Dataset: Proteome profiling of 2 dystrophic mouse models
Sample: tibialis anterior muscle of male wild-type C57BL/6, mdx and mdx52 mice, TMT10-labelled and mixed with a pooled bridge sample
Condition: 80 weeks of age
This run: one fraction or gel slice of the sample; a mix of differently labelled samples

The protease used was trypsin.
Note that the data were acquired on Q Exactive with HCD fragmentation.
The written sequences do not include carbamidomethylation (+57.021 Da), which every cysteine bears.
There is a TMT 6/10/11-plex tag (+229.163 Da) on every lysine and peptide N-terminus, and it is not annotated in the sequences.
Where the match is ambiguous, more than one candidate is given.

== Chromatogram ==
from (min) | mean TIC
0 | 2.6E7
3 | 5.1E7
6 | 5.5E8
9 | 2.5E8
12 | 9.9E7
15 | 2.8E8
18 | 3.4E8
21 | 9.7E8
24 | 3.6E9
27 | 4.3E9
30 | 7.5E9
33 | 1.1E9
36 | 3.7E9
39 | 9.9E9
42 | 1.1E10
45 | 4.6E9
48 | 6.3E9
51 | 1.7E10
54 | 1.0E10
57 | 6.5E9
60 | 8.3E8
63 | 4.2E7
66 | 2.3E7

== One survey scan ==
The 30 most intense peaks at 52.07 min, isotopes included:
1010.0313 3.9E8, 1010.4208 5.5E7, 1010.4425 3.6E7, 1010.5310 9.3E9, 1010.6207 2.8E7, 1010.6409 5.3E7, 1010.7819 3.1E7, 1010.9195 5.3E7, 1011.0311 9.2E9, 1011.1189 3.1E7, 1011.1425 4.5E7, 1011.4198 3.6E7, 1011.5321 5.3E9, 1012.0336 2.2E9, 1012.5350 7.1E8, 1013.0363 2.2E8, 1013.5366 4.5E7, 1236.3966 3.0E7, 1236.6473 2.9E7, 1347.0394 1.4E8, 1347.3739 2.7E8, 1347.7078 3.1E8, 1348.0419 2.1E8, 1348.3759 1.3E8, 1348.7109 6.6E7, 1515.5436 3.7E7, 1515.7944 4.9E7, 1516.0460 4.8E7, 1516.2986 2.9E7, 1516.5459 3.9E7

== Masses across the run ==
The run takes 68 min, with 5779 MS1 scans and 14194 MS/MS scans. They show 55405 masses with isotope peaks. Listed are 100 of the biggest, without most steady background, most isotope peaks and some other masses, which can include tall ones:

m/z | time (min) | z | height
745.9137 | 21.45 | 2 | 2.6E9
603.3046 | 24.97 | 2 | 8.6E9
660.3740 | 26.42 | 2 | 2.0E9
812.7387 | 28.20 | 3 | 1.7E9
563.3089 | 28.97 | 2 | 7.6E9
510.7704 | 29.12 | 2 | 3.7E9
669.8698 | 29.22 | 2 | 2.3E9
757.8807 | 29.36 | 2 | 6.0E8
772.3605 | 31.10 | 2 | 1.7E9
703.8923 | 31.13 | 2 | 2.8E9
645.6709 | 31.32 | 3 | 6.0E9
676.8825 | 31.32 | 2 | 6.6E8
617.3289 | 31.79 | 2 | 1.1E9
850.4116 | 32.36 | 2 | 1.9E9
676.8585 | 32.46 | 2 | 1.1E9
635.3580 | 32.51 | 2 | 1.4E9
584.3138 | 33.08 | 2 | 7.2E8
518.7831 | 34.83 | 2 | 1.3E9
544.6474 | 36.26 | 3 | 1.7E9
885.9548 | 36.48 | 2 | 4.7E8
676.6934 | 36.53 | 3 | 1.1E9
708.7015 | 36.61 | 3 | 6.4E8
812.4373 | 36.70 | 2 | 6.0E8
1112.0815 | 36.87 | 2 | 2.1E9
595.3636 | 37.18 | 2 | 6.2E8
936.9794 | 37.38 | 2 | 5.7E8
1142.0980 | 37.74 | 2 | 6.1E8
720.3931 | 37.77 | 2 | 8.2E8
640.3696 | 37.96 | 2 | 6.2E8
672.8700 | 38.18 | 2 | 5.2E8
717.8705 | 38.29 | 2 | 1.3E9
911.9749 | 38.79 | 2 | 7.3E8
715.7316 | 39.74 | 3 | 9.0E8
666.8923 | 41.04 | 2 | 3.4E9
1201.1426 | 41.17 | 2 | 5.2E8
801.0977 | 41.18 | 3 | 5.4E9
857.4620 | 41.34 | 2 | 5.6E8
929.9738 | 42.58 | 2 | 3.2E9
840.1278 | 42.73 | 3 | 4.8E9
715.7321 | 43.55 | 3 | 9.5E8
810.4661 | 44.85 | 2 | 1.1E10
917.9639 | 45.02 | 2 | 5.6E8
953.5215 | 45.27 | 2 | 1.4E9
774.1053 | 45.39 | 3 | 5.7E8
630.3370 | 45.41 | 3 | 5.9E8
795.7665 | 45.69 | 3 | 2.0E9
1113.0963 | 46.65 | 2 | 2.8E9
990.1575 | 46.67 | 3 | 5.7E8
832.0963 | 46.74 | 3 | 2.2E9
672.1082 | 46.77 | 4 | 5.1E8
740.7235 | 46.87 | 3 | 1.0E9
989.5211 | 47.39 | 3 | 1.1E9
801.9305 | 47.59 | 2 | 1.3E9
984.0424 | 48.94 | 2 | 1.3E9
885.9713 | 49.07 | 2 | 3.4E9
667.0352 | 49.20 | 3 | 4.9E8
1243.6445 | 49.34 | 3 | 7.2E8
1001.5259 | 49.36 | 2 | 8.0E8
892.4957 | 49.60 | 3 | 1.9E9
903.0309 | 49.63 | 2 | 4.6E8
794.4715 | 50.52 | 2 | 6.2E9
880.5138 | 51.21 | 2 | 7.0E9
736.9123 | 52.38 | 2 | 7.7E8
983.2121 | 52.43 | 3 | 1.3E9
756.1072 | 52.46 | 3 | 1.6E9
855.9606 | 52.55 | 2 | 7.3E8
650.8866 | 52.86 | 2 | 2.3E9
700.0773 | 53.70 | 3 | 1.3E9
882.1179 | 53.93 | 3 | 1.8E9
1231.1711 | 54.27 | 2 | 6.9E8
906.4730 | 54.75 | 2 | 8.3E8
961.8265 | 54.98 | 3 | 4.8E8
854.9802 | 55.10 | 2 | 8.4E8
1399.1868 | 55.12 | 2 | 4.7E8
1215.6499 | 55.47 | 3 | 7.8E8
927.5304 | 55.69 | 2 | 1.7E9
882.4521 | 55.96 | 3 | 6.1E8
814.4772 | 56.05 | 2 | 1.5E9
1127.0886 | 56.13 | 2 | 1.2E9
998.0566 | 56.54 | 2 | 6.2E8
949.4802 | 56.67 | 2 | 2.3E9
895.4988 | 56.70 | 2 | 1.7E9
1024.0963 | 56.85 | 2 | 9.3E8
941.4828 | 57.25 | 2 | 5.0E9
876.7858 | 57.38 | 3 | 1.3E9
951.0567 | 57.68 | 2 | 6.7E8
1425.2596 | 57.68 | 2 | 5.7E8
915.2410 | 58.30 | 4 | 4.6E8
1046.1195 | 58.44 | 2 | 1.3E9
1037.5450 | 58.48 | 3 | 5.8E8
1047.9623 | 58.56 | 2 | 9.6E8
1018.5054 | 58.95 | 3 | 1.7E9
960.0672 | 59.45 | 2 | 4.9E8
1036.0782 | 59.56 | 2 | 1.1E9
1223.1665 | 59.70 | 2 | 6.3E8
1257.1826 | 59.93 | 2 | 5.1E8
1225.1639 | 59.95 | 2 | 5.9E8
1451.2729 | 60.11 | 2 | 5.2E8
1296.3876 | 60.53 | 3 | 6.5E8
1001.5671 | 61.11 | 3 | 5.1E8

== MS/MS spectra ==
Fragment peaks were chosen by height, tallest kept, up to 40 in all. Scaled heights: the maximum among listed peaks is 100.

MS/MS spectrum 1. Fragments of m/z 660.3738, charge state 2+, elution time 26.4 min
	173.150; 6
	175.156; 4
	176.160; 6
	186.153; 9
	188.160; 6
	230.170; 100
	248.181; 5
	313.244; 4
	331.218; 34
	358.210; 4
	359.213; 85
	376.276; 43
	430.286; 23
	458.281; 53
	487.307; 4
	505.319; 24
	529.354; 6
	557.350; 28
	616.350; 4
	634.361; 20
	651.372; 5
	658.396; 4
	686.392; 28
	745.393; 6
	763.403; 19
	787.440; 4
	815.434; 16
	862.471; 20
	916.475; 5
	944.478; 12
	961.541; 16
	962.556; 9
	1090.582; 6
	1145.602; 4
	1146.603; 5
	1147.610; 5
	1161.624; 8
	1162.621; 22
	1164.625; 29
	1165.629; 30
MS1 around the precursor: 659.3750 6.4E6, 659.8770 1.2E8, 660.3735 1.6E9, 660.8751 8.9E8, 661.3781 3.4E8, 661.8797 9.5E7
Call: EVVEEEK 0.90
Source protein: Myosin-binding protein C, fast-type (Mybpc2, Q5XKE0)
Identified fragments:
	173.150; 6 <?>
	175.156; 4 <?>
	176.160; 6 <?>
	186.153; 9 <?>
	188.160; 6 <?>
	230.170; 100 <cleaved tag>
	248.181; 5 <?>
	313.244; 4 <?>
	331.218; 34 <a1>
	358.210; 4 <?>
	359.213; 85 <b1>
	376.276; 43 <y1>
	430.286; 23 <a2>
	458.281; 53 <b2>
	487.307; 4 <y2-H2O>
	505.319; 24 <y2>
	529.354; 6 <a3>
	557.350; 28 <b3>
	616.350; 4 <y3-H2O>
	634.361; 20 <y3>
	651.372; 5 <prec-H2O++>
	658.396; 4 <a4>
	686.392; 28 <b4>
	745.393; 6 <y4-H2O>
	763.403; 19 <y4>
	787.440; 4 <a5>
	815.434; 16 <b5>
	862.471; 20 <y5>
	916.475; 5 <?>
	944.478; 12 <b6>
	961.541; 16 <y6>
	962.556; 9 <?>
	1090.582; 6 <?>
	1145.602; 4 <?>
	1146.603; 5 <?>
	1147.610; 5 <?>
	1161.624; 8 <?>
	1162.621; 22 <?>
	1164.625; 29 <?>
	1165.629; 30 <?>

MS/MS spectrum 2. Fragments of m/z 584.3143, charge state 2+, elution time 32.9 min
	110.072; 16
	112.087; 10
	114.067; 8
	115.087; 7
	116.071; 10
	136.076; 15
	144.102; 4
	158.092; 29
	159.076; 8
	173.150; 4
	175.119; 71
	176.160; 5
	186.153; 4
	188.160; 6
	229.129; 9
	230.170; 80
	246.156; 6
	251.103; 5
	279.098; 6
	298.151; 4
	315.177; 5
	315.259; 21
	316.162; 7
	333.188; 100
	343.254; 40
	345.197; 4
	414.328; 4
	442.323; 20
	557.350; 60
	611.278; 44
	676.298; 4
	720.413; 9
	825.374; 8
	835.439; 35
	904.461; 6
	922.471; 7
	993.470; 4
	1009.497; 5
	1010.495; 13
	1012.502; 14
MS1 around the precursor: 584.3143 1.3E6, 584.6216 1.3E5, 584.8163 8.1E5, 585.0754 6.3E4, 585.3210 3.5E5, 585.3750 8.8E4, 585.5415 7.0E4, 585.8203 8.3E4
Call: LVDYDSAR 0.99
Source protein: Myc box-dependent-interacting protein 1 (Bin1, O08539) (or a close relative)
Identified fragments:
	110.072; 16 <?>
	112.087; 10 <immonium R-NH3>
	114.067; 8 <?>
	115.087; 7 <?>
	116.071; 10 <?>
	136.076; 15 <immonium Y>
	144.102; 4 <?>
	158.092; 29 <y1-NH3>
	159.076; 8 <internal SA>
	173.150; 4 <?>
	175.119; 71 <y1>
	176.160; 5 <?>
	186.153; 4 <?>
	188.160; 6 <?>
	229.129; 9 <y2-NH3>
	230.170; 80 <cleaved tag>
	246.156; 6 <y2>
	251.103; 5 <internal DY-CO>
	279.098; 6 <internal DY>
	298.151; 4 <?>
	315.177; 5 <y3-H2O>
	315.259; 21 <a1>
	316.162; 7 <y3-NH3>
	333.188; 100 <y3>
	343.254; 40 <b1>
	345.197; 4 <?>
	414.328; 4 <a2>
	442.323; 20 <b2>
	557.350; 60 <b3>
	611.278; 44 <y5>
	676.298; 4 <?>
	720.413; 9 <b4>
	825.374; 8 <y7>
	835.439; 35 <b5>
	904.461; 6 <b6-H2O>
	922.471; 7 <b6>
	993.470; 4 <?>
	1009.497; 5 <?>
	1010.495; 13 <?>
	1012.502; 14 <?>

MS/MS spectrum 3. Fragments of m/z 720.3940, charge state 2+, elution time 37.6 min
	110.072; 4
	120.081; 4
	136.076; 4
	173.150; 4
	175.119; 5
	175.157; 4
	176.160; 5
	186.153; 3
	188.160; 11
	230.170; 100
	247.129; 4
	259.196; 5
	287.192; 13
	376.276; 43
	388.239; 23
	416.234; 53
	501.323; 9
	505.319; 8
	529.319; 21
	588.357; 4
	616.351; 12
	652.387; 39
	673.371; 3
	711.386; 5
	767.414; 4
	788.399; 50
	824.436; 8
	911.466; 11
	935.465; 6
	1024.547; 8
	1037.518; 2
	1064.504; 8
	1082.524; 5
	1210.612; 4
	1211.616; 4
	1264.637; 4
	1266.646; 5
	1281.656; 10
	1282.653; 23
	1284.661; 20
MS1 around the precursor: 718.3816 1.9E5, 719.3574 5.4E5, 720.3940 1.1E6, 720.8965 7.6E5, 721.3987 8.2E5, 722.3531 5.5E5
Call: GELSGDFEK 0.99
Source protein: Annexin A6 (Anxa6, P14824)
Identified fragments:
	110.072; 4 <?>
	120.081; 4 <immonium F>
	136.076; 4 <?>
	173.150; 4 <?>
	175.119; 5 <?>
	175.157; 4 <?>
	176.160; 5 <?>
	186.153; 3 <?>
	188.160; 11 <?>
	230.170; 100 <cleaved tag>
	247.129; 4 <?>
	259.196; 5 <a1>
	287.192; 13 <b1>
	376.276; 43 <y1>
	388.239; 23 <a2>
	416.234; 53 <b2>
	501.323; 9 <a3>
	505.319; 8 <y2>
	529.319; 21 <b3>
	588.357; 4 <a4>
	616.351; 12 <b4>
	652.387; 39 <y3>
	673.371; 3 <b5>
	711.386; 5 <prec-H2O++>
	767.414; 4 <y4>
	788.399; 50 <b6>
	824.436; 8 <y5>
	911.466; 11 <y6>
	935.465; 6 <b7>
	1024.547; 8 <y7>
	1037.518; 2 <?>
	1064.504; 8 <b8>
	1082.524; 5 <?>
	1210.612; 4 <?>
	1211.616; 4 <?>
	1264.637; 4 <?>
	1266.646; 5 <?>
	1281.656; 10 <?>
	1282.653; 23 <?>
	1284.661; 20 <?>

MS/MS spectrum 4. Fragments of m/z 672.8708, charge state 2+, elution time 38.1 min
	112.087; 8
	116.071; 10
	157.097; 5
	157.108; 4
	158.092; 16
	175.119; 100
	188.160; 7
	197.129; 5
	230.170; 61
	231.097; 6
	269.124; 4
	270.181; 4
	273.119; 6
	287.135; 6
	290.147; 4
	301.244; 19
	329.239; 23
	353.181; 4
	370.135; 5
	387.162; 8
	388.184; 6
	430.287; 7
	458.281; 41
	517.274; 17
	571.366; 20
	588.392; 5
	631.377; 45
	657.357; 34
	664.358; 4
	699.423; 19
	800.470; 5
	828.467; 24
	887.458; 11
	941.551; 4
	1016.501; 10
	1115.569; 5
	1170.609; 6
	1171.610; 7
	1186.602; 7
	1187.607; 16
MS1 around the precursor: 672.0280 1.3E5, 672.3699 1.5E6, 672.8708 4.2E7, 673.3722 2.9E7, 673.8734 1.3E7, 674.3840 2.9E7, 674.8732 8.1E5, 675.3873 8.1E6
Call: VELQELNDR 0.99
Source protein: Desmin (Des, P31001) (or a close relative)
Identified fragments:
	112.087; 8 <immonium R-NH3>
	116.071; 10 <?>
	157.097; 5 <?>
	157.108; 4 <y1-H2O>
	158.092; 16 <y1-NH3>
	175.119; 100 <y1>
	188.160; 7 <?>
	197.129; 5 <?>
	230.170; 61 <cleaved tag>
	231.097; 6 <?>
	269.124; 4 <?>
	270.181; 4 <?>
	273.119; 6 <y2-NH3>
	287.135; 6 <?>
	290.147; 4 <y2>
	301.244; 19 <a1>
	329.239; 23 <b1>
	353.181; 4 <?>
	370.135; 5 <?>
	387.162; 8 <y3-NH3>
	388.184; 6 <?>
	430.287; 7 <a2>
	458.281; 41 <b2>
	517.274; 17 <y4>
	571.366; 20 <b3>
	588.392; 5 <?>
	631.377; 45 <?>
	657.357; 34 <?>
	664.358; 4 <prec-NH3++>
	699.423; 19 <b4>
	800.470; 5 <a5>
	828.467; 24 <b5>
	887.458; 11 <y7>
	941.551; 4 <b6>
	1016.501; 10 <y8>
	1115.569; 5 <?>
	1170.609; 6 <?>
	1171.610; 7 <?>
	1186.602; 7 <?>
	1187.607; 16 <?>

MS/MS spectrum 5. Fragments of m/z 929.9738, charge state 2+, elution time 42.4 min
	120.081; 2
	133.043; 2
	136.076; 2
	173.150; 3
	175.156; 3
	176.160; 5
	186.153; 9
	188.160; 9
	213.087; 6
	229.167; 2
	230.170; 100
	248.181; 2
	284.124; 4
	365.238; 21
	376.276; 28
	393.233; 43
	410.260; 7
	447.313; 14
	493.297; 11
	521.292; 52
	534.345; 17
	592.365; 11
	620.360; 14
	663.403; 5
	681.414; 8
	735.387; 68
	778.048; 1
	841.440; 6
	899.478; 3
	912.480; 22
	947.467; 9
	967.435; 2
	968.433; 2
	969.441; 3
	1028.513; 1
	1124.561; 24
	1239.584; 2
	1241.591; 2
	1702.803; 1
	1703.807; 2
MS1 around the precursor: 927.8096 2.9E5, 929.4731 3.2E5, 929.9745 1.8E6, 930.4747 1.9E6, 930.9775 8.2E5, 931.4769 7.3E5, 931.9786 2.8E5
Call: YQVDPDACFSAK 0.99
Source protein: Non-selective voltage-gated ion channel VDAC1 (Vdac1, Q60932)
Identified fragments:
	120.081; 2 <immonium F>
	133.043; 2 <immonium C(cam)>
	136.076; 2 <immonium Y>
	173.150; 3 <?>
	175.156; 3 <?>
	176.160; 5 <?>
	186.153; 9 <?>
	188.160; 9 <?>
	213.087; 6 <internal DP>
	229.167; 2 <?>
	230.170; 100 <cleaved tag>
	248.181; 2 <?>
	284.124; 4 <internal PDA>
	365.238; 21 <a1>
	376.276; 28 <y1>
	393.233; 43 <b1>
	410.260; 7 <?>
	447.313; 14 <y2>
	493.297; 11 <a2>
	521.292; 52 <b2>
	534.345; 17 <y3>
	592.365; 11 <a3>
	620.360; 14 <b3>
	663.403; 5 <y4-H2O>
	681.414; 8 <y4>
	735.387; 68 <b4>
	778.048; 1 <?>
	841.440; 6 <y5>
	899.478; 3 <?>
	912.480; 22 <y6>
	947.467; 9 <b6>
	967.435; 2 <?>
	968.433; 2 <?>
	969.441; 3 <?>
	1028.513; 1 <?>
	1124.561; 24 <y8>
	1239.584; 2 <y9>
	1241.591; 2 <?>
	1702.803; 1 <?>
	1703.807; 2 <?>

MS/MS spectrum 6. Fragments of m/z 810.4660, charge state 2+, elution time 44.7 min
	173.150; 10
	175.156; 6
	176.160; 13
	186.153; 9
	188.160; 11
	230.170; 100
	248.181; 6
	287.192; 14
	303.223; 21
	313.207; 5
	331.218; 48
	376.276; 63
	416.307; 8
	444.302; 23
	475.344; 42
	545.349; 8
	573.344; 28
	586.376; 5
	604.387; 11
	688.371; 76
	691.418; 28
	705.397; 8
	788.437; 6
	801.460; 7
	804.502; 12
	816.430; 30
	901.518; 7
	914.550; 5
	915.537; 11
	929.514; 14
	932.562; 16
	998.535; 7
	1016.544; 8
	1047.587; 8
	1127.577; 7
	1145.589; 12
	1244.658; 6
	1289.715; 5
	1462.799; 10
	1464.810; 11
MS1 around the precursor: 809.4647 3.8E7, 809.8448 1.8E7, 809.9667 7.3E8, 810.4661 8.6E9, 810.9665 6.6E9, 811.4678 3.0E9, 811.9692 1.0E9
Call: TLEDQLSEVK 0.99
Source protein: Myosin-4 (Myh4, Q5SX39)
Identified fragments:
	173.150; 10 <?>
	175.156; 6 <?>
	176.160; 13 <?>
	186.153; 9 <?>
	188.160; 11 <?>
	230.170; 100 <cleaved tag>
	248.181; 6 <?>
	287.192; 14 <?>
	303.223; 21 <a1>
	313.207; 5 <?>
	331.218; 48 <b1>
	376.276; 63 <y1>
	416.307; 8 <a2>
	444.302; 23 <b2>
	475.344; 42 <y2>
	545.349; 8 <a3>
	573.344; 28 <b3>
	586.376; 5 <y3-H2O>
	604.387; 11 <y3>
	688.371; 76 <b4>
	691.418; 28 <y4>
	705.397; 8 <?>
	788.437; 6 <a5>
	801.460; 7 <prec-H2O++>
	804.502; 12 <y5>
	816.430; 30 <b5>
	901.518; 7 <a6>
	914.550; 5 <y6-H2O>
	915.537; 11 <y6-NH3>
	929.514; 14 <b6>
	932.562; 16 <y6>
	998.535; 7 <b7-H2O>
	1016.544; 8 <b7>
	1047.587; 8 <y7>
	1127.577; 7 <b8-H2O>
	1145.589; 12 <b8>
	1244.658; 6 <b9>
	1289.715; 5 <y9>
	1462.799; 10 <?>
	1464.810; 11 <?>

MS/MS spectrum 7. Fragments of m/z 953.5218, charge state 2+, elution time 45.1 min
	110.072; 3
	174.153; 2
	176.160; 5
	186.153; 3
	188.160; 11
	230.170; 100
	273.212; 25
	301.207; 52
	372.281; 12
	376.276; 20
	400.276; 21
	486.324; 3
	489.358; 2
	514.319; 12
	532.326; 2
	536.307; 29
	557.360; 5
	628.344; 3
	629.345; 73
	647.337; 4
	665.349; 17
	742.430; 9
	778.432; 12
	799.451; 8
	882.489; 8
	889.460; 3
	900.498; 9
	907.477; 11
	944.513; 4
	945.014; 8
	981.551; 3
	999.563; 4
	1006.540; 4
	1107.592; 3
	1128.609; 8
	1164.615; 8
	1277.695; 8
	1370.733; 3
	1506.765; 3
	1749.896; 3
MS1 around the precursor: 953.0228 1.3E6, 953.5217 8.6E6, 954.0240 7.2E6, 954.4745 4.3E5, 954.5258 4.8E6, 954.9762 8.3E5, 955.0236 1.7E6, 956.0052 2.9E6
Call: AVNDLGTVEIECK 0.99
Source protein: Myosin-binding protein C, slow-type (Mybpc1, A0A571BEN1)
Identified fragments:
	110.072; 3 <?>
	174.153; 2 <?>
	176.160; 5 <?>
	186.153; 3 <?>
	188.160; 11 <?>
	230.170; 100 <cleaved tag>
	273.212; 25 <a1>
	301.207; 52 <b1>
	372.281; 12 <a2>
	376.276; 20 <y1>
	400.276; 21 <b2>
	486.324; 3 <a3>
	489.358; 2 <?>
	514.319; 12 <b3>
	532.326; 2 <?>
	536.307; 29 <y2>
	557.360; 5 <?>
	628.344; 3 <?>
	629.345; 73 <b4>
	647.337; 4 <y3-H2O>
	665.349; 17 <y3>
	742.430; 9 <b5>
	778.432; 12 <y4>
	799.451; 8 <b6>
	882.489; 8 <b7-H2O>
	889.460; 3 <y5-H2O>
	900.498; 9 <b7>
	907.477; 11 <y5>
	944.513; 4 <prec-H2O++>
	945.014; 8 <prec-NH3++>
	981.551; 3 <b8-H2O>
	999.563; 4 <b8>
	1006.540; 4 <y6>
	1107.592; 3 <y7>
	1128.609; 8 <b9>
	1164.615; 8 <y8>
	1277.695; 8 <y9>
	1370.733; 3 <b11>
	1506.765; 3 <y11>
	1749.896; 3 <?>

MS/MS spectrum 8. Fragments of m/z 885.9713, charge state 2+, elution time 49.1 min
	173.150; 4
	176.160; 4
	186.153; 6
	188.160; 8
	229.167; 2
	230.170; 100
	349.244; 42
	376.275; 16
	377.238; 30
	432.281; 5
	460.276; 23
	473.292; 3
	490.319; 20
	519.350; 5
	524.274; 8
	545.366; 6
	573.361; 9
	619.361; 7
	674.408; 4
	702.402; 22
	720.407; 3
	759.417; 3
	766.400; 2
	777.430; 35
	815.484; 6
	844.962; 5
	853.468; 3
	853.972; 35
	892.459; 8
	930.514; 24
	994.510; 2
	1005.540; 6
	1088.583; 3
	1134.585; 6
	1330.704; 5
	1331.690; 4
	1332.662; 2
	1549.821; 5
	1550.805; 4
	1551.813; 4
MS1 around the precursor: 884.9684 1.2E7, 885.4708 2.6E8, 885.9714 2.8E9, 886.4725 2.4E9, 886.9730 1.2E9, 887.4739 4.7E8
Call: FM[Oxidation]IELDGTENK 0.99
Source protein: Beta-enolase (Eno3, P21550)
Identified fragments:
	173.150; 4 <?>
	176.160; 4 <?>
	186.153; 6 <?>
	188.160; 8 <?>
	229.167; 2 <?>
	230.170; 100 <cleaved tag>
	349.244; 42 <a1>
	376.275; 16 <y1>
	377.238; 30 <b1>
	432.281; 5 <?>
	460.276; 23 <b2-CH4SO>
	473.292; 3 <y2-NH3>
	490.319; 20 <y2>
	519.350; 5 <?>
	524.274; 8 <b2>
	545.366; 6 <?>
	573.361; 9 <b3-CH4SO>
	619.361; 7 <y3>
	674.408; 4 <?>
	702.402; 22 <y4-H2O>
	720.407; 3 <y4>
	759.417; 3 <y5-H2O>
	766.400; 2 <b4>
	777.430; 35 <y5>
	815.484; 6 <b5-CH4SO>
	844.962; 5 <?>
	853.468; 3 <?>
	853.972; 35 <prec-CH4SO++>
	892.459; 8 <y6>
	930.514; 24 <b6-CH4SO>
	994.510; 2 <b6>
	1005.540; 6 <y7>
	1088.583; 3 <b8-CH4SO>
	1134.585; 6 <y8>
	1330.704; 5 <y10-CH4SO>
	1331.690; 4 <?>
	1332.662; 2 <?>
	1549.821; 5 <?>
	1550.805; 4 <?>
	1551.813; 4 <?>

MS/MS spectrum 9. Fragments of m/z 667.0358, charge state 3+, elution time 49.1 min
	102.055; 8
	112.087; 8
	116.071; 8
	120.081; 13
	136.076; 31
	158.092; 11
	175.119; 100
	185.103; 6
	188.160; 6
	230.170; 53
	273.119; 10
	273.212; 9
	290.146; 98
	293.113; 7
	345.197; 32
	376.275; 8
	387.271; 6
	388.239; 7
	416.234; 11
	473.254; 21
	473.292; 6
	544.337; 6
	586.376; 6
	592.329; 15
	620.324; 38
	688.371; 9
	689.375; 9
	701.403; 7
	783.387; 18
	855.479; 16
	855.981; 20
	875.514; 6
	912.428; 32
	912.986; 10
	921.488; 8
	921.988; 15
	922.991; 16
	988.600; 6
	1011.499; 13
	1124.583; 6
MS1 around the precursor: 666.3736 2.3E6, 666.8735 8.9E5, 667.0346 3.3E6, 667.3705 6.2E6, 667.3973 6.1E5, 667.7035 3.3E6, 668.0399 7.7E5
Call: DAGFYEVILKDDR 0.99
Source protein: Myomesin-1 (Myom1, Q62234)
Identified fragments:
	102.055; 8 <immonium E>
	112.087; 8 <immonium R-NH3>
	116.071; 8 <?>
	120.081; 13 <immonium F>
	136.076; 31 <immonium Y>
	158.092; 11 <y1-NH3>
	175.119; 100 <y1>
	185.103; 6 <?>
	188.160; 6 <?>
	230.170; 53 <cleaved tag>
	273.119; 10 <y2-NH3>
	273.212; 9 <?>
	290.146; 98 <y2>
	293.113; 7 <internal YE>
	345.197; 32 <b1>
	376.275; 8 <?>
	387.271; 6 <?>
	388.239; 7 <a2>
	416.234; 11 <b2>
	473.254; 21 <b3>
	473.292; 6 <internal KD>
	544.337; 6 <y7++>
	586.376; 6 <internal LKD>
	592.329; 15 <a4>
	620.324; 38 <b4>
	688.371; 9 <?>
	689.375; 9 <?>
	701.403; 7 <internal LKDD>
	783.387; 18 <b5>
	855.479; 16 <b11++>
	855.981; 20 <b11++ iso1>
	875.514; 6 <y5>
	912.428; 32 <b6>
	912.986; 10 <b12++>
	921.488; 8 <?>
	921.988; 15 <?>
	922.991; 16 <?>
	988.600; 6 <y6>
	1011.499; 13 <b7>
	1124.583; 6 <b8>

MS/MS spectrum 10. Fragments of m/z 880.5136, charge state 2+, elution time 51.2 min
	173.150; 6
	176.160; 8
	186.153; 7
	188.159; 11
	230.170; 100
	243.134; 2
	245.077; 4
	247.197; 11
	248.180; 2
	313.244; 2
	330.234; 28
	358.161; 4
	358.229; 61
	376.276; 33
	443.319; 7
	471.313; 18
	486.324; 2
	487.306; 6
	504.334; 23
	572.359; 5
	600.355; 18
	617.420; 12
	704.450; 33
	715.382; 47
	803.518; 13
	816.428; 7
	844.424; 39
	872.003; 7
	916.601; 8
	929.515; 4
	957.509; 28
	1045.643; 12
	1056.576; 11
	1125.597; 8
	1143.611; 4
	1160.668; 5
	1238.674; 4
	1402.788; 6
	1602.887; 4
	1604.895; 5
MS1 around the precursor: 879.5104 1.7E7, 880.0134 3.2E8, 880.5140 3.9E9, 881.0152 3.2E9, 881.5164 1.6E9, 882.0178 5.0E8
Call: QLEDELVSLQK 0.99
Source protein: Tropomyosin alpha-1 chain (Tpm1, P58771)
Identified fragments:
	173.150; 6 <?>
	176.160; 8 <?>
	186.153; 7 <?>
	188.159; 11 <?>
	230.170; 100 <cleaved tag>
	243.134; 2 <internal LE>
	245.077; 4 <internal ED>
	247.197; 11 <?>
	248.180; 2 <?>
	313.244; 2 <?>
	330.234; 28 <a1>
	358.161; 4 <internal LED>
	358.229; 61 <b1>
	376.276; 33 <y1>
	443.319; 7 <a2>
	471.313; 18 <b2>
	486.324; 2 <y2-H2O>
	487.306; 6 <y2-NH3>
	504.334; 23 <y2>
	572.359; 5 <a3>
	600.355; 18 <b3>
	617.420; 12 <y3>
	704.450; 33 <y4>
	715.382; 47 <b4>
	803.518; 13 <y5>
	816.428; 7 <a5>
	844.424; 39 <b5>
	872.003; 7 <prec-NH3++>
	916.601; 8 <y6>
	929.515; 4 <a6>
	957.509; 28 <b6>
	1045.643; 12 <y7>
	1056.576; 11 <b7>
	1125.597; 8 <b8-H2O>
	1143.611; 4 <b8>
	1160.668; 5 <y8>
	1238.674; 4 <b9-H2O>
	1402.788; 6 <y10>
	1602.887; 4 <?>
	1604.895; 5 <?>

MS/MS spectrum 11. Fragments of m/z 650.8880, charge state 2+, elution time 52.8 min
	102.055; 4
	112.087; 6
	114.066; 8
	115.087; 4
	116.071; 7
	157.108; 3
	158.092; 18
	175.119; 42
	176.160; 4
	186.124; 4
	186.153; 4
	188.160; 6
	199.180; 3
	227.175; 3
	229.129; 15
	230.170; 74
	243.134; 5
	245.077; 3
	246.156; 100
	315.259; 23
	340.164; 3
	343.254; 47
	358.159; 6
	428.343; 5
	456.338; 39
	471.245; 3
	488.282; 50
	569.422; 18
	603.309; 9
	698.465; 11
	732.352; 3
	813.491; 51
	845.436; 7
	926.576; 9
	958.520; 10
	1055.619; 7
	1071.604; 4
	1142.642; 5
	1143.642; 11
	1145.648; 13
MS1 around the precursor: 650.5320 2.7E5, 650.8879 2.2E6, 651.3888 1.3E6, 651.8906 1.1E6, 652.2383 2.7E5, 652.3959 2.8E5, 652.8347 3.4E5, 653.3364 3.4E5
Call: LLIEDLEAR 0.99
Source protein: NADH dehydrogenase [ubiquinone] 1 alpha subcomplex subunit 13 (Ndufa13, Q9ERS2)
Identified fragments:
	102.055; 4 <immonium E>
	112.087; 6 <immonium R-NH3>
	114.066; 8 <?>
	115.087; 4 <?>
	116.071; 7 <?>
	157.108; 3 <y1-H2O>
	158.092; 18 <y1-NH3>
	175.119; 42 <y1>
	176.160; 4 <?>
	186.124; 4 <?>
	186.153; 4 <?>
	188.160; 6 <?>
	199.180; 3 <internal LI-CO>
	227.175; 3 <internal LI>
	229.129; 15 <y2-NH3>
	230.170; 74 <cleaved tag>
	243.134; 5 <internal IE>
	245.077; 3 <internal ED>
	246.156; 100 <y2>
	315.259; 23 <a1>
	340.164; 3 <?>
	343.254; 47 <b1>
	358.159; 6 <internal IED>
	428.343; 5 <a2>
	456.338; 39 <b2>
	471.245; 3 <y8-NH3++>
	488.282; 50 <y4>
	569.422; 18 <b3>
	603.309; 9 <y5>
	698.465; 11 <b4>
	732.352; 3 <y6>
	813.491; 51 <b5>
	845.436; 7 <y7>
	926.576; 9 <b6>
	958.520; 10 <y8>
	1055.619; 7 <b7>
	1071.604; 4 <?>
	1142.642; 5 <?>
	1143.642; 11 <?>
	1145.648; 13 <?>

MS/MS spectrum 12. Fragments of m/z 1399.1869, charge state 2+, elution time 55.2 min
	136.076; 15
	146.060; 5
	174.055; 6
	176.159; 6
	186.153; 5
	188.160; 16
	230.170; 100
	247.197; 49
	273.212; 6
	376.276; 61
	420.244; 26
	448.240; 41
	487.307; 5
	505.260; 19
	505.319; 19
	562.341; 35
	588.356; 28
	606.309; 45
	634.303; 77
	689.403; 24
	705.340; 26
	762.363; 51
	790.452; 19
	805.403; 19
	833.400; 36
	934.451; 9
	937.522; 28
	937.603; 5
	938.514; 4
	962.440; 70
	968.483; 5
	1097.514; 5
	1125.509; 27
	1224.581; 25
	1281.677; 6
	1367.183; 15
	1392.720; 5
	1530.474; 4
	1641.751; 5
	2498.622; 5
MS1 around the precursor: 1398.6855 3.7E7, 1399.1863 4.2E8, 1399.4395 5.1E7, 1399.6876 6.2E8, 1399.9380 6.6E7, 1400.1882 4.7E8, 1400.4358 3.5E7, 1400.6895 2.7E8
Call: W[Dioxidation]GEAGAEYVVESTGVFTTM[Oxidation]EK 0.90
Source protein: Glyceraldehyde-3-phosphate dehydrogenase (Gapdh, P16858)
Identified fragments:
	136.076; 15 <immonium Y>
	146.060; 5 <?>
	174.055; 6 <?>
	176.159; 6 <?>
	186.153; 5 <?>
	188.160; 16 <?>
	230.170; 100 <cleaved tag>
	247.197; 49 <?>
	273.212; 6 <?>
	376.276; 61 <y1>
	420.244; 26 <a1>
	448.240; 41 <b1>
	487.307; 5 <y2-H2O>
	505.260; 19 <b2>
	505.319; 19 <y2>
	562.341; 35 <?>
	588.356; 28 <y3-CH4SO>
	606.309; 45 <a3>
	634.303; 77 <b3>
	689.403; 24 <y4-CH4SO>
	705.340; 26 <b4>
	762.363; 51 <b5>
	790.452; 19 <y5-CH4SO>
	805.403; 19 <a6>
	833.400; 36 <b6>
	934.451; 9 <a7>
	937.522; 28 <y6-CH4SO>
	937.603; 5 <?>
	938.514; 4 <?>
	962.440; 70 <b7>
	968.483; 5 <?>
	1097.514; 5 <a8>
	1125.509; 27 <b8>
	1224.581; 25 <b9>
	1281.677; 6 <?>
	1367.183; 15 <prec-CH4SO++>
	1392.720; 5 <?>
	1530.474; 4 <?>
	1641.751; 5 <?>
	2498.622; 5 <?>

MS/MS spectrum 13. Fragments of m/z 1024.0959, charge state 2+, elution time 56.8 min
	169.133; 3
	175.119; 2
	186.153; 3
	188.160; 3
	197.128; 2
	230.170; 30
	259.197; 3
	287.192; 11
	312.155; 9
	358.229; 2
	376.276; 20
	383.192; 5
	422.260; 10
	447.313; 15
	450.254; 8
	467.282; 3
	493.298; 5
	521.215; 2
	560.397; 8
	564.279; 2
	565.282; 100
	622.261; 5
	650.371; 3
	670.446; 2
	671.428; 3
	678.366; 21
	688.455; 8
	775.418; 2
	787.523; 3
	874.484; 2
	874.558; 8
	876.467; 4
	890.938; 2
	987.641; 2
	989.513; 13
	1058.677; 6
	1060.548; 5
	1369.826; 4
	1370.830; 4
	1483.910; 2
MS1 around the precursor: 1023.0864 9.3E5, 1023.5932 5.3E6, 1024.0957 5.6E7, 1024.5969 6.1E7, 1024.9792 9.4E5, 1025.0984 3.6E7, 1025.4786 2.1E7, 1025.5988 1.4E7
Call: GYDLPVDAISVQLAK 0.99
Source protein: Nebulin (Neb, A0A571BF58)
Identified fragments:
	169.133; 3 <internal PV-CO>
	175.119; 2 <?>
	186.153; 3 <?>
	188.160; 3 <?>
	197.128; 2 <internal PV>
	230.170; 30 <cleaved tag>
	259.197; 3 <a1>
	287.192; 11 <b1>
	312.155; 9 <internal PVD>
	358.229; 2 <?>
	376.276; 20 <y1>
	383.192; 5 <internal PVDA>
	422.260; 10 <a2>
	447.313; 15 <y2>
	450.254; 8 <b2>
	467.282; 3 <?>
	493.298; 5 <?>
	521.215; 2 <?>
	560.397; 8 <y3>
	564.279; 2 <?>
	565.282; 100 <b3>
	622.261; 5 <?>
	650.371; 3 <a4>
	670.446; 2 <y4-H2O>
	671.428; 3 <y4-NH3>
	678.366; 21 <b4>
	688.455; 8 <y4>
	775.418; 2 <b5>
	787.523; 3 <y5>
	874.484; 2 <b6>
	874.558; 8 <y6>
	876.467; 4 <?>
	890.938; 2 <?>
	987.641; 2 <y7>
	989.513; 13 <b7>
	1058.677; 6 <y8>
	1060.548; 5 <b8>
	1369.826; 4 <y11>
	1370.830; 4 <y11 iso1>
	1483.910; 2 <?>

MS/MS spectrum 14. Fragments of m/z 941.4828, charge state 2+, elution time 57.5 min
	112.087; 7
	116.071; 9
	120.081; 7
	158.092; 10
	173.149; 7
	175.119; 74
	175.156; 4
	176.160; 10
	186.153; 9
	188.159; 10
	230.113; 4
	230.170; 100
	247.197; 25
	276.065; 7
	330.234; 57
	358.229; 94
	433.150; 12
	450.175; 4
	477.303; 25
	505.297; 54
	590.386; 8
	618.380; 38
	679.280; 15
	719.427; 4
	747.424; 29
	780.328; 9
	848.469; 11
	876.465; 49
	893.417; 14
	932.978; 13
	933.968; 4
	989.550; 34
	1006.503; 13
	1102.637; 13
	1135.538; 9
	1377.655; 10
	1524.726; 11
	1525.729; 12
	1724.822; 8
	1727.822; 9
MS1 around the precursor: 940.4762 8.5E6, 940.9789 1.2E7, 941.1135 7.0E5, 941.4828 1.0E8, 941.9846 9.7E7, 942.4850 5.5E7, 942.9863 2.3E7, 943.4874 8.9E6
Call: QFLEELLTTQCDR 0.99
Source protein: Myosin regulatory light chain 11 (Myl11, P97457)
Identified fragments:
	112.087; 7 <immonium R-NH3>
	116.071; 9 <?>
	120.081; 7 <immonium F>
	158.092; 10 <y1-NH3>
	173.149; 7 <?>
	175.119; 74 <y1>
	175.156; 4 <?>
	176.160; 10 <?>
	186.153; 9 <?>
	188.159; 10 <?>
	230.113; 4 <internal TQ>
	230.170; 100 <cleaved tag>
	247.197; 25 <?>
	276.065; 7 <internal CD>
	330.234; 57 <a1>
	358.229; 94 <b1>
	433.150; 12 <y3-NH3>
	450.175; 4 <y3>
	477.303; 25 <a2>
	505.297; 54 <b2>
	590.386; 8 <a3>
	618.380; 38 <b3>
	679.280; 15 <y5>
	719.427; 4 <a4>
	747.424; 29 <b4>
	780.328; 9 <y6>
	848.469; 11 <a5>
	876.465; 49 <b5>
	893.417; 14 <y7>
	932.978; 13 <prec-NH3++>
	933.968; 4 <?>
	989.550; 34 <b6>
	1006.503; 13 <y8>
	1102.637; 13 <b7>
	1135.538; 9 <y9>
	1377.655; 10 <y11>
	1524.726; 11 <y12>
	1525.729; 12 <y12 iso1>
	1724.822; 8 <?>
	1727.822; 9 <?>

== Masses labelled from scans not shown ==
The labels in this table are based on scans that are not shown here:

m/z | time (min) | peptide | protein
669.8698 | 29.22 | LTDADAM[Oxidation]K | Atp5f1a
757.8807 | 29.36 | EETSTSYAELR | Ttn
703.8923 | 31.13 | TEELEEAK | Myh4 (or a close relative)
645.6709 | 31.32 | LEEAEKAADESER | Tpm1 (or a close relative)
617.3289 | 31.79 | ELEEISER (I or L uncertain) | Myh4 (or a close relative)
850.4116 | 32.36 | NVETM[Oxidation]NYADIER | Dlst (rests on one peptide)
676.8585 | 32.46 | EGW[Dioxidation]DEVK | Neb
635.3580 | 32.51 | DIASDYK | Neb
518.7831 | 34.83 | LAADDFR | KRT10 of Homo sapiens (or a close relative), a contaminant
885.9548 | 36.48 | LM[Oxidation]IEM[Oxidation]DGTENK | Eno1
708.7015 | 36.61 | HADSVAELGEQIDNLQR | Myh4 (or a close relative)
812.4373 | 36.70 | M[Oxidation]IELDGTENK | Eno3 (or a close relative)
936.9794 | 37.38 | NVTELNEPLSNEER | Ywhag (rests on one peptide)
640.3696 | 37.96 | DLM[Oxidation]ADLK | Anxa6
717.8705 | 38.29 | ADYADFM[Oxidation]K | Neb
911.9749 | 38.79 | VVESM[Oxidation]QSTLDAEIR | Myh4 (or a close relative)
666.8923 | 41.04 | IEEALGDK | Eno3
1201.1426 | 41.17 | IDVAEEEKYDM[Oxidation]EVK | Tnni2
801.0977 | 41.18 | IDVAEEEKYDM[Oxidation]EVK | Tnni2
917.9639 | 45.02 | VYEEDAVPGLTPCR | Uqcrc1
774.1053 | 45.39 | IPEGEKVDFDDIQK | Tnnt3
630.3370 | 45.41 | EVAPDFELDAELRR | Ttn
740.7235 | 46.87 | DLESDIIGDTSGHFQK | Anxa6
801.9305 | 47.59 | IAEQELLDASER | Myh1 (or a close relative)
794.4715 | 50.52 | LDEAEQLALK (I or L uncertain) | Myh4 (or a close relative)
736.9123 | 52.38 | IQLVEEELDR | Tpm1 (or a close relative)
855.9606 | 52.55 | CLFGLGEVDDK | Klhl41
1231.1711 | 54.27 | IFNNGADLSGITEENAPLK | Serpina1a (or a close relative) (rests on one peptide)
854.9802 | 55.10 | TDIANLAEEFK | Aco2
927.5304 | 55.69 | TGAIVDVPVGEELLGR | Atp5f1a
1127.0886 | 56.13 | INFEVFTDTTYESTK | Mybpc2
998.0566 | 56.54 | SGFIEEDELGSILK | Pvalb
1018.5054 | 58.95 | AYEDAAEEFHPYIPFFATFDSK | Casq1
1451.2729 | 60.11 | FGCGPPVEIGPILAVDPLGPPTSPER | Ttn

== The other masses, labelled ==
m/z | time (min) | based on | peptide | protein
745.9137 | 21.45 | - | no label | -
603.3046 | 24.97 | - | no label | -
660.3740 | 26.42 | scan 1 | EVVEEEK | Mybpc2
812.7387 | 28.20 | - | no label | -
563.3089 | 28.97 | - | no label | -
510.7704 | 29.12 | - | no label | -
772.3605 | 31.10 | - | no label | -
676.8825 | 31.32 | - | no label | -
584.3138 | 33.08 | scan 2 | LVDYDSAR | Bin1 (or a close relative)
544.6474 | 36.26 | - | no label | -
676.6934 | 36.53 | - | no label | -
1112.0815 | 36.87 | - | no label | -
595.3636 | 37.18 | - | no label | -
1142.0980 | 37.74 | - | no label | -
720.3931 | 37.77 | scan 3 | GELSGDFEK | Anxa6
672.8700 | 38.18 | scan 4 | VELQELNDR | Des (or a close relative)
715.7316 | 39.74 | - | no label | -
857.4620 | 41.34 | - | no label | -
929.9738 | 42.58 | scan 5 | YQVDPDACFSAK | Vdac1
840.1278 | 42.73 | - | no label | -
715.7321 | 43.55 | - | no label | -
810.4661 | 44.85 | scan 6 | TLEDQLSEVK | Myh4
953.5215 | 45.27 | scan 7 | AVNDLGTVEIECK | Mybpc1
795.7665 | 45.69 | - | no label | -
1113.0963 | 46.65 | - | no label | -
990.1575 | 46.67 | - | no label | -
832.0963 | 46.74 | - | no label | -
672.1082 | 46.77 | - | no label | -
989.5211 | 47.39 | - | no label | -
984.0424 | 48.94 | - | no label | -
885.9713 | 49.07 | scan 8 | FM[Oxidation]IELDGTENK | Eno3
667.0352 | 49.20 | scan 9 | DAGFYEVILKDDR | Myom1
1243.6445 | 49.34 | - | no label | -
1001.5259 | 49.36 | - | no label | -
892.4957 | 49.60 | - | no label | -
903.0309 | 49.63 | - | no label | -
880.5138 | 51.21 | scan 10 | QLEDELVSLQK | Tpm1
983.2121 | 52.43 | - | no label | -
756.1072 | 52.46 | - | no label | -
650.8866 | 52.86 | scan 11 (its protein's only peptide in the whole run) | LLIEDLEAR | Ndufa13 (rests on one peptide)
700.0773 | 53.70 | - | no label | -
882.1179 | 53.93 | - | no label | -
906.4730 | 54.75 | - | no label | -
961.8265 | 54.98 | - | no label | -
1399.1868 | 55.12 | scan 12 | W[Dioxidation]GEAGAEYVVESTGVFTTM[Oxidation]EK | Gapdh
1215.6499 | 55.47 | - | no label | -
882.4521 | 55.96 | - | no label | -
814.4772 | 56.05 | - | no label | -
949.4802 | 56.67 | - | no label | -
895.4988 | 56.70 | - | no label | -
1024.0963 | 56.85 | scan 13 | GYDLPVDAISVQLAK | Neb
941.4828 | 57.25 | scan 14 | QFLEELLTTQCDR | Myl11
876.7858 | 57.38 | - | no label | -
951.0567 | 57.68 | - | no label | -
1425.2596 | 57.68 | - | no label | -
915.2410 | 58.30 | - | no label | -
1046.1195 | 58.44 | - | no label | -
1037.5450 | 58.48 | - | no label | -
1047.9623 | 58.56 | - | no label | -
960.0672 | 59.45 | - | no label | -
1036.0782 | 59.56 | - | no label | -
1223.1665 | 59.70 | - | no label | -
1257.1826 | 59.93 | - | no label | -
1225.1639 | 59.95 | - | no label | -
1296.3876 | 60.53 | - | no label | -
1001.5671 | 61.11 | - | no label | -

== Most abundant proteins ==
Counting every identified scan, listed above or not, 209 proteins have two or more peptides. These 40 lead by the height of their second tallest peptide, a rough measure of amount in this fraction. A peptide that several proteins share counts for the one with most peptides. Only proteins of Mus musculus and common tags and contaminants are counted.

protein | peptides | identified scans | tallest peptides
Myosin-4 (Myh4, Q5SX39) | 83 | 172 | 1.1E10 6.9E9 6.2E9
Tropomyosin alpha-1 chain (Tpm1, P58771) | 13 | 30 | 7.0E9 6.0E9 7.7E8
Beta-enolase (Eno3, P21550) | 11 | 25 | 3.4E9 3.4E9 6.0E8
Actin, alpha skeletal muscle (Acta1, P68134) | 17 | 52 | 9.3E9 2.5E9 2.9E8
ATP synthase F(1) complex subunit alpha, mitochondrial (Atp5f1a, Q03265) | 7 | 16 | 2.3E9 1.7E9 2.1E8
Nebulin (Neb, A0A571BF58) | 49 | 67 | 1.4E9 1.3E9 1.1E9
Myosin-binding protein C, fast-type (Mybpc2, Q5XKE0) | 14 | 20 | 2.0E9 1.2E9 1.8E8
Myosin regulatory light chain 11 (Myl11, P97457) | 15 | 27 | 5.0E9 1.1E9 2.0E8
Annexin A6 (Anxa6, P14824) | 5 | 11 | 1.0E9 8.2E8 6.2E8
Titin (Ttn, A2ASS6) | 161 | 208 | 6.0E8 5.9E8 5.2E8
Fumarate hydratase, mitochondrial (Fh, P97807) | 3 | 4 | 3.8E8 3.0E8 1.7E6
Troponin T, fast skeletal muscle (Tnnt3, Q9QZ47) | 7 | 11 | 5.7E8 2.8E8 5.3E7
Pyruvate kinase PKM (Pkm, P52480) | 10 | 12 | 3.8E8 2.1E8 2.1E8
Alpha-actinin-3 (Actn3, O88990) | 17 | 25 | 2.4E8 1.9E8 5.7E7
Keratin, type I cytoskeletal 10 (KRT10, P13645, Homo sapiens), a common contaminant | 4 | 6 | 1.3E9 1.9E8 1.2E8
Myosin-binding protein C, slow-type (Mybpc1, A0A571BEN1) | 11 | 17 | 1.4E9 1.8E8 3.1E7
Parvalbumin alpha (Pvalb, P32848) | 4 | 9 | 6.2E8 1.4E8 1.7E7
Creatine kinase M-type (Ckm, P07310) | 11 | 23 | 5.6E9 1.3E8 7.9E7
Ryanodine receptor 1 (Ryr1, E9PZQ0) | 13 | 18 | 1.7E8 1.2E8 1.1E8
Sarcoplasmic/endoplasmic reticulum calcium ATPase 1 (Atp2a1, Q8R429) | 14 | 20 | 1.4E8 1.1E8 1.1E8
Hemoglobin subunit beta-1 (Hbb-b1, P02088) | 4 | 4 | 1.0E8 1.0E8 1.5E6
Tropomyosin beta chain (Tpm2, P58774) | 9 | 15 | 2.1E8 9.1E7 7.3E7
Aconitate hydratase, mitochondrial (Aco2, Q99KI0) | 5 | 8 | 8.4E8 8.8E7 3.8E7
Alpha-enolase (Eno1, P17182) | 3 | 5 | 4.7E8 8.2E7 4.8E6
Serotransferrin (Tf, Q921I1) | 5 | 7 | 1.8E8 7.6E7 8.3E6
CAP-Gly domain-containing linker protein 1 (Clip1, Q922J3) | 4 | 5 | 9.0E7 7.1E7 2.0E7
Keratin, type I cytoskeletal 9 (KRT9, P35527, Homo sapiens), a common contaminant | 6 | 9 | 2.1E8 6.5E7 2.2E7
Alpha-actinin-2 (Actn2, Q9JI91) | 9 | 15 | 1.1E8 5.5E7 1.3E7
Myosin-1 (Myh1, Q5SX40) | 17 | 23 | 1.3E9 5.2E7 3.1E7
Desmin (Des, P31001) | 7 | 11 | 5.2E8 4.8E7 4.1E7
AHNAK nucleoprotein (Ahnak, E9Q616) | 7 | 7 | 6.2E7 4.8E7 1.2E7
Voltage-dependent calcium channel subunit alpha-2/delta-1 (Cacna2d1, O08532) | 3 | 4 | 1.0E8 4.6E7 2.4E6
Myosin light chain 1/3, skeletal muscle isoform (Myl1, P05977) | 7 | 7 | 3.6E8 4.3E7 1.7E7
Creatine kinase S-type, mitochondrial (Ckmt2, Q6P8J7) | 4 | 9 | 4.5E8 4.2E7 5.5E6
Prolyl endopeptidase (Prep, Q9QUR6) | 2 | 2 | 5.3E7 4.2E7
Fructose-bisphosphate aldolase A (Aldoa, P05064) | 8 | 10 | 2.6E9 4.1E7 1.1E7
Electron transfer flavoprotein-ubiquinone oxidoreductase, mitochondrial (Etfdh, Q921G7) | 3 | 3 | 2.0E8 4.1E7 6.0E5
Transmembrane emp24 domain-containing protein 5 (Tmed5, Q9CXE7) | 2 | 2 | 7.3E7 4.1E7
Isoform 2 of Sarcalumenin (Srl, Q7TQ48-1) (or a close relative) | 7 | 9 | 6.6E7 4.0E7 1.0E7
Carbonic anhydrase 3 (Ca3, P16015) | 5 | 5 | 5.9E7 4.0E7 2.6E7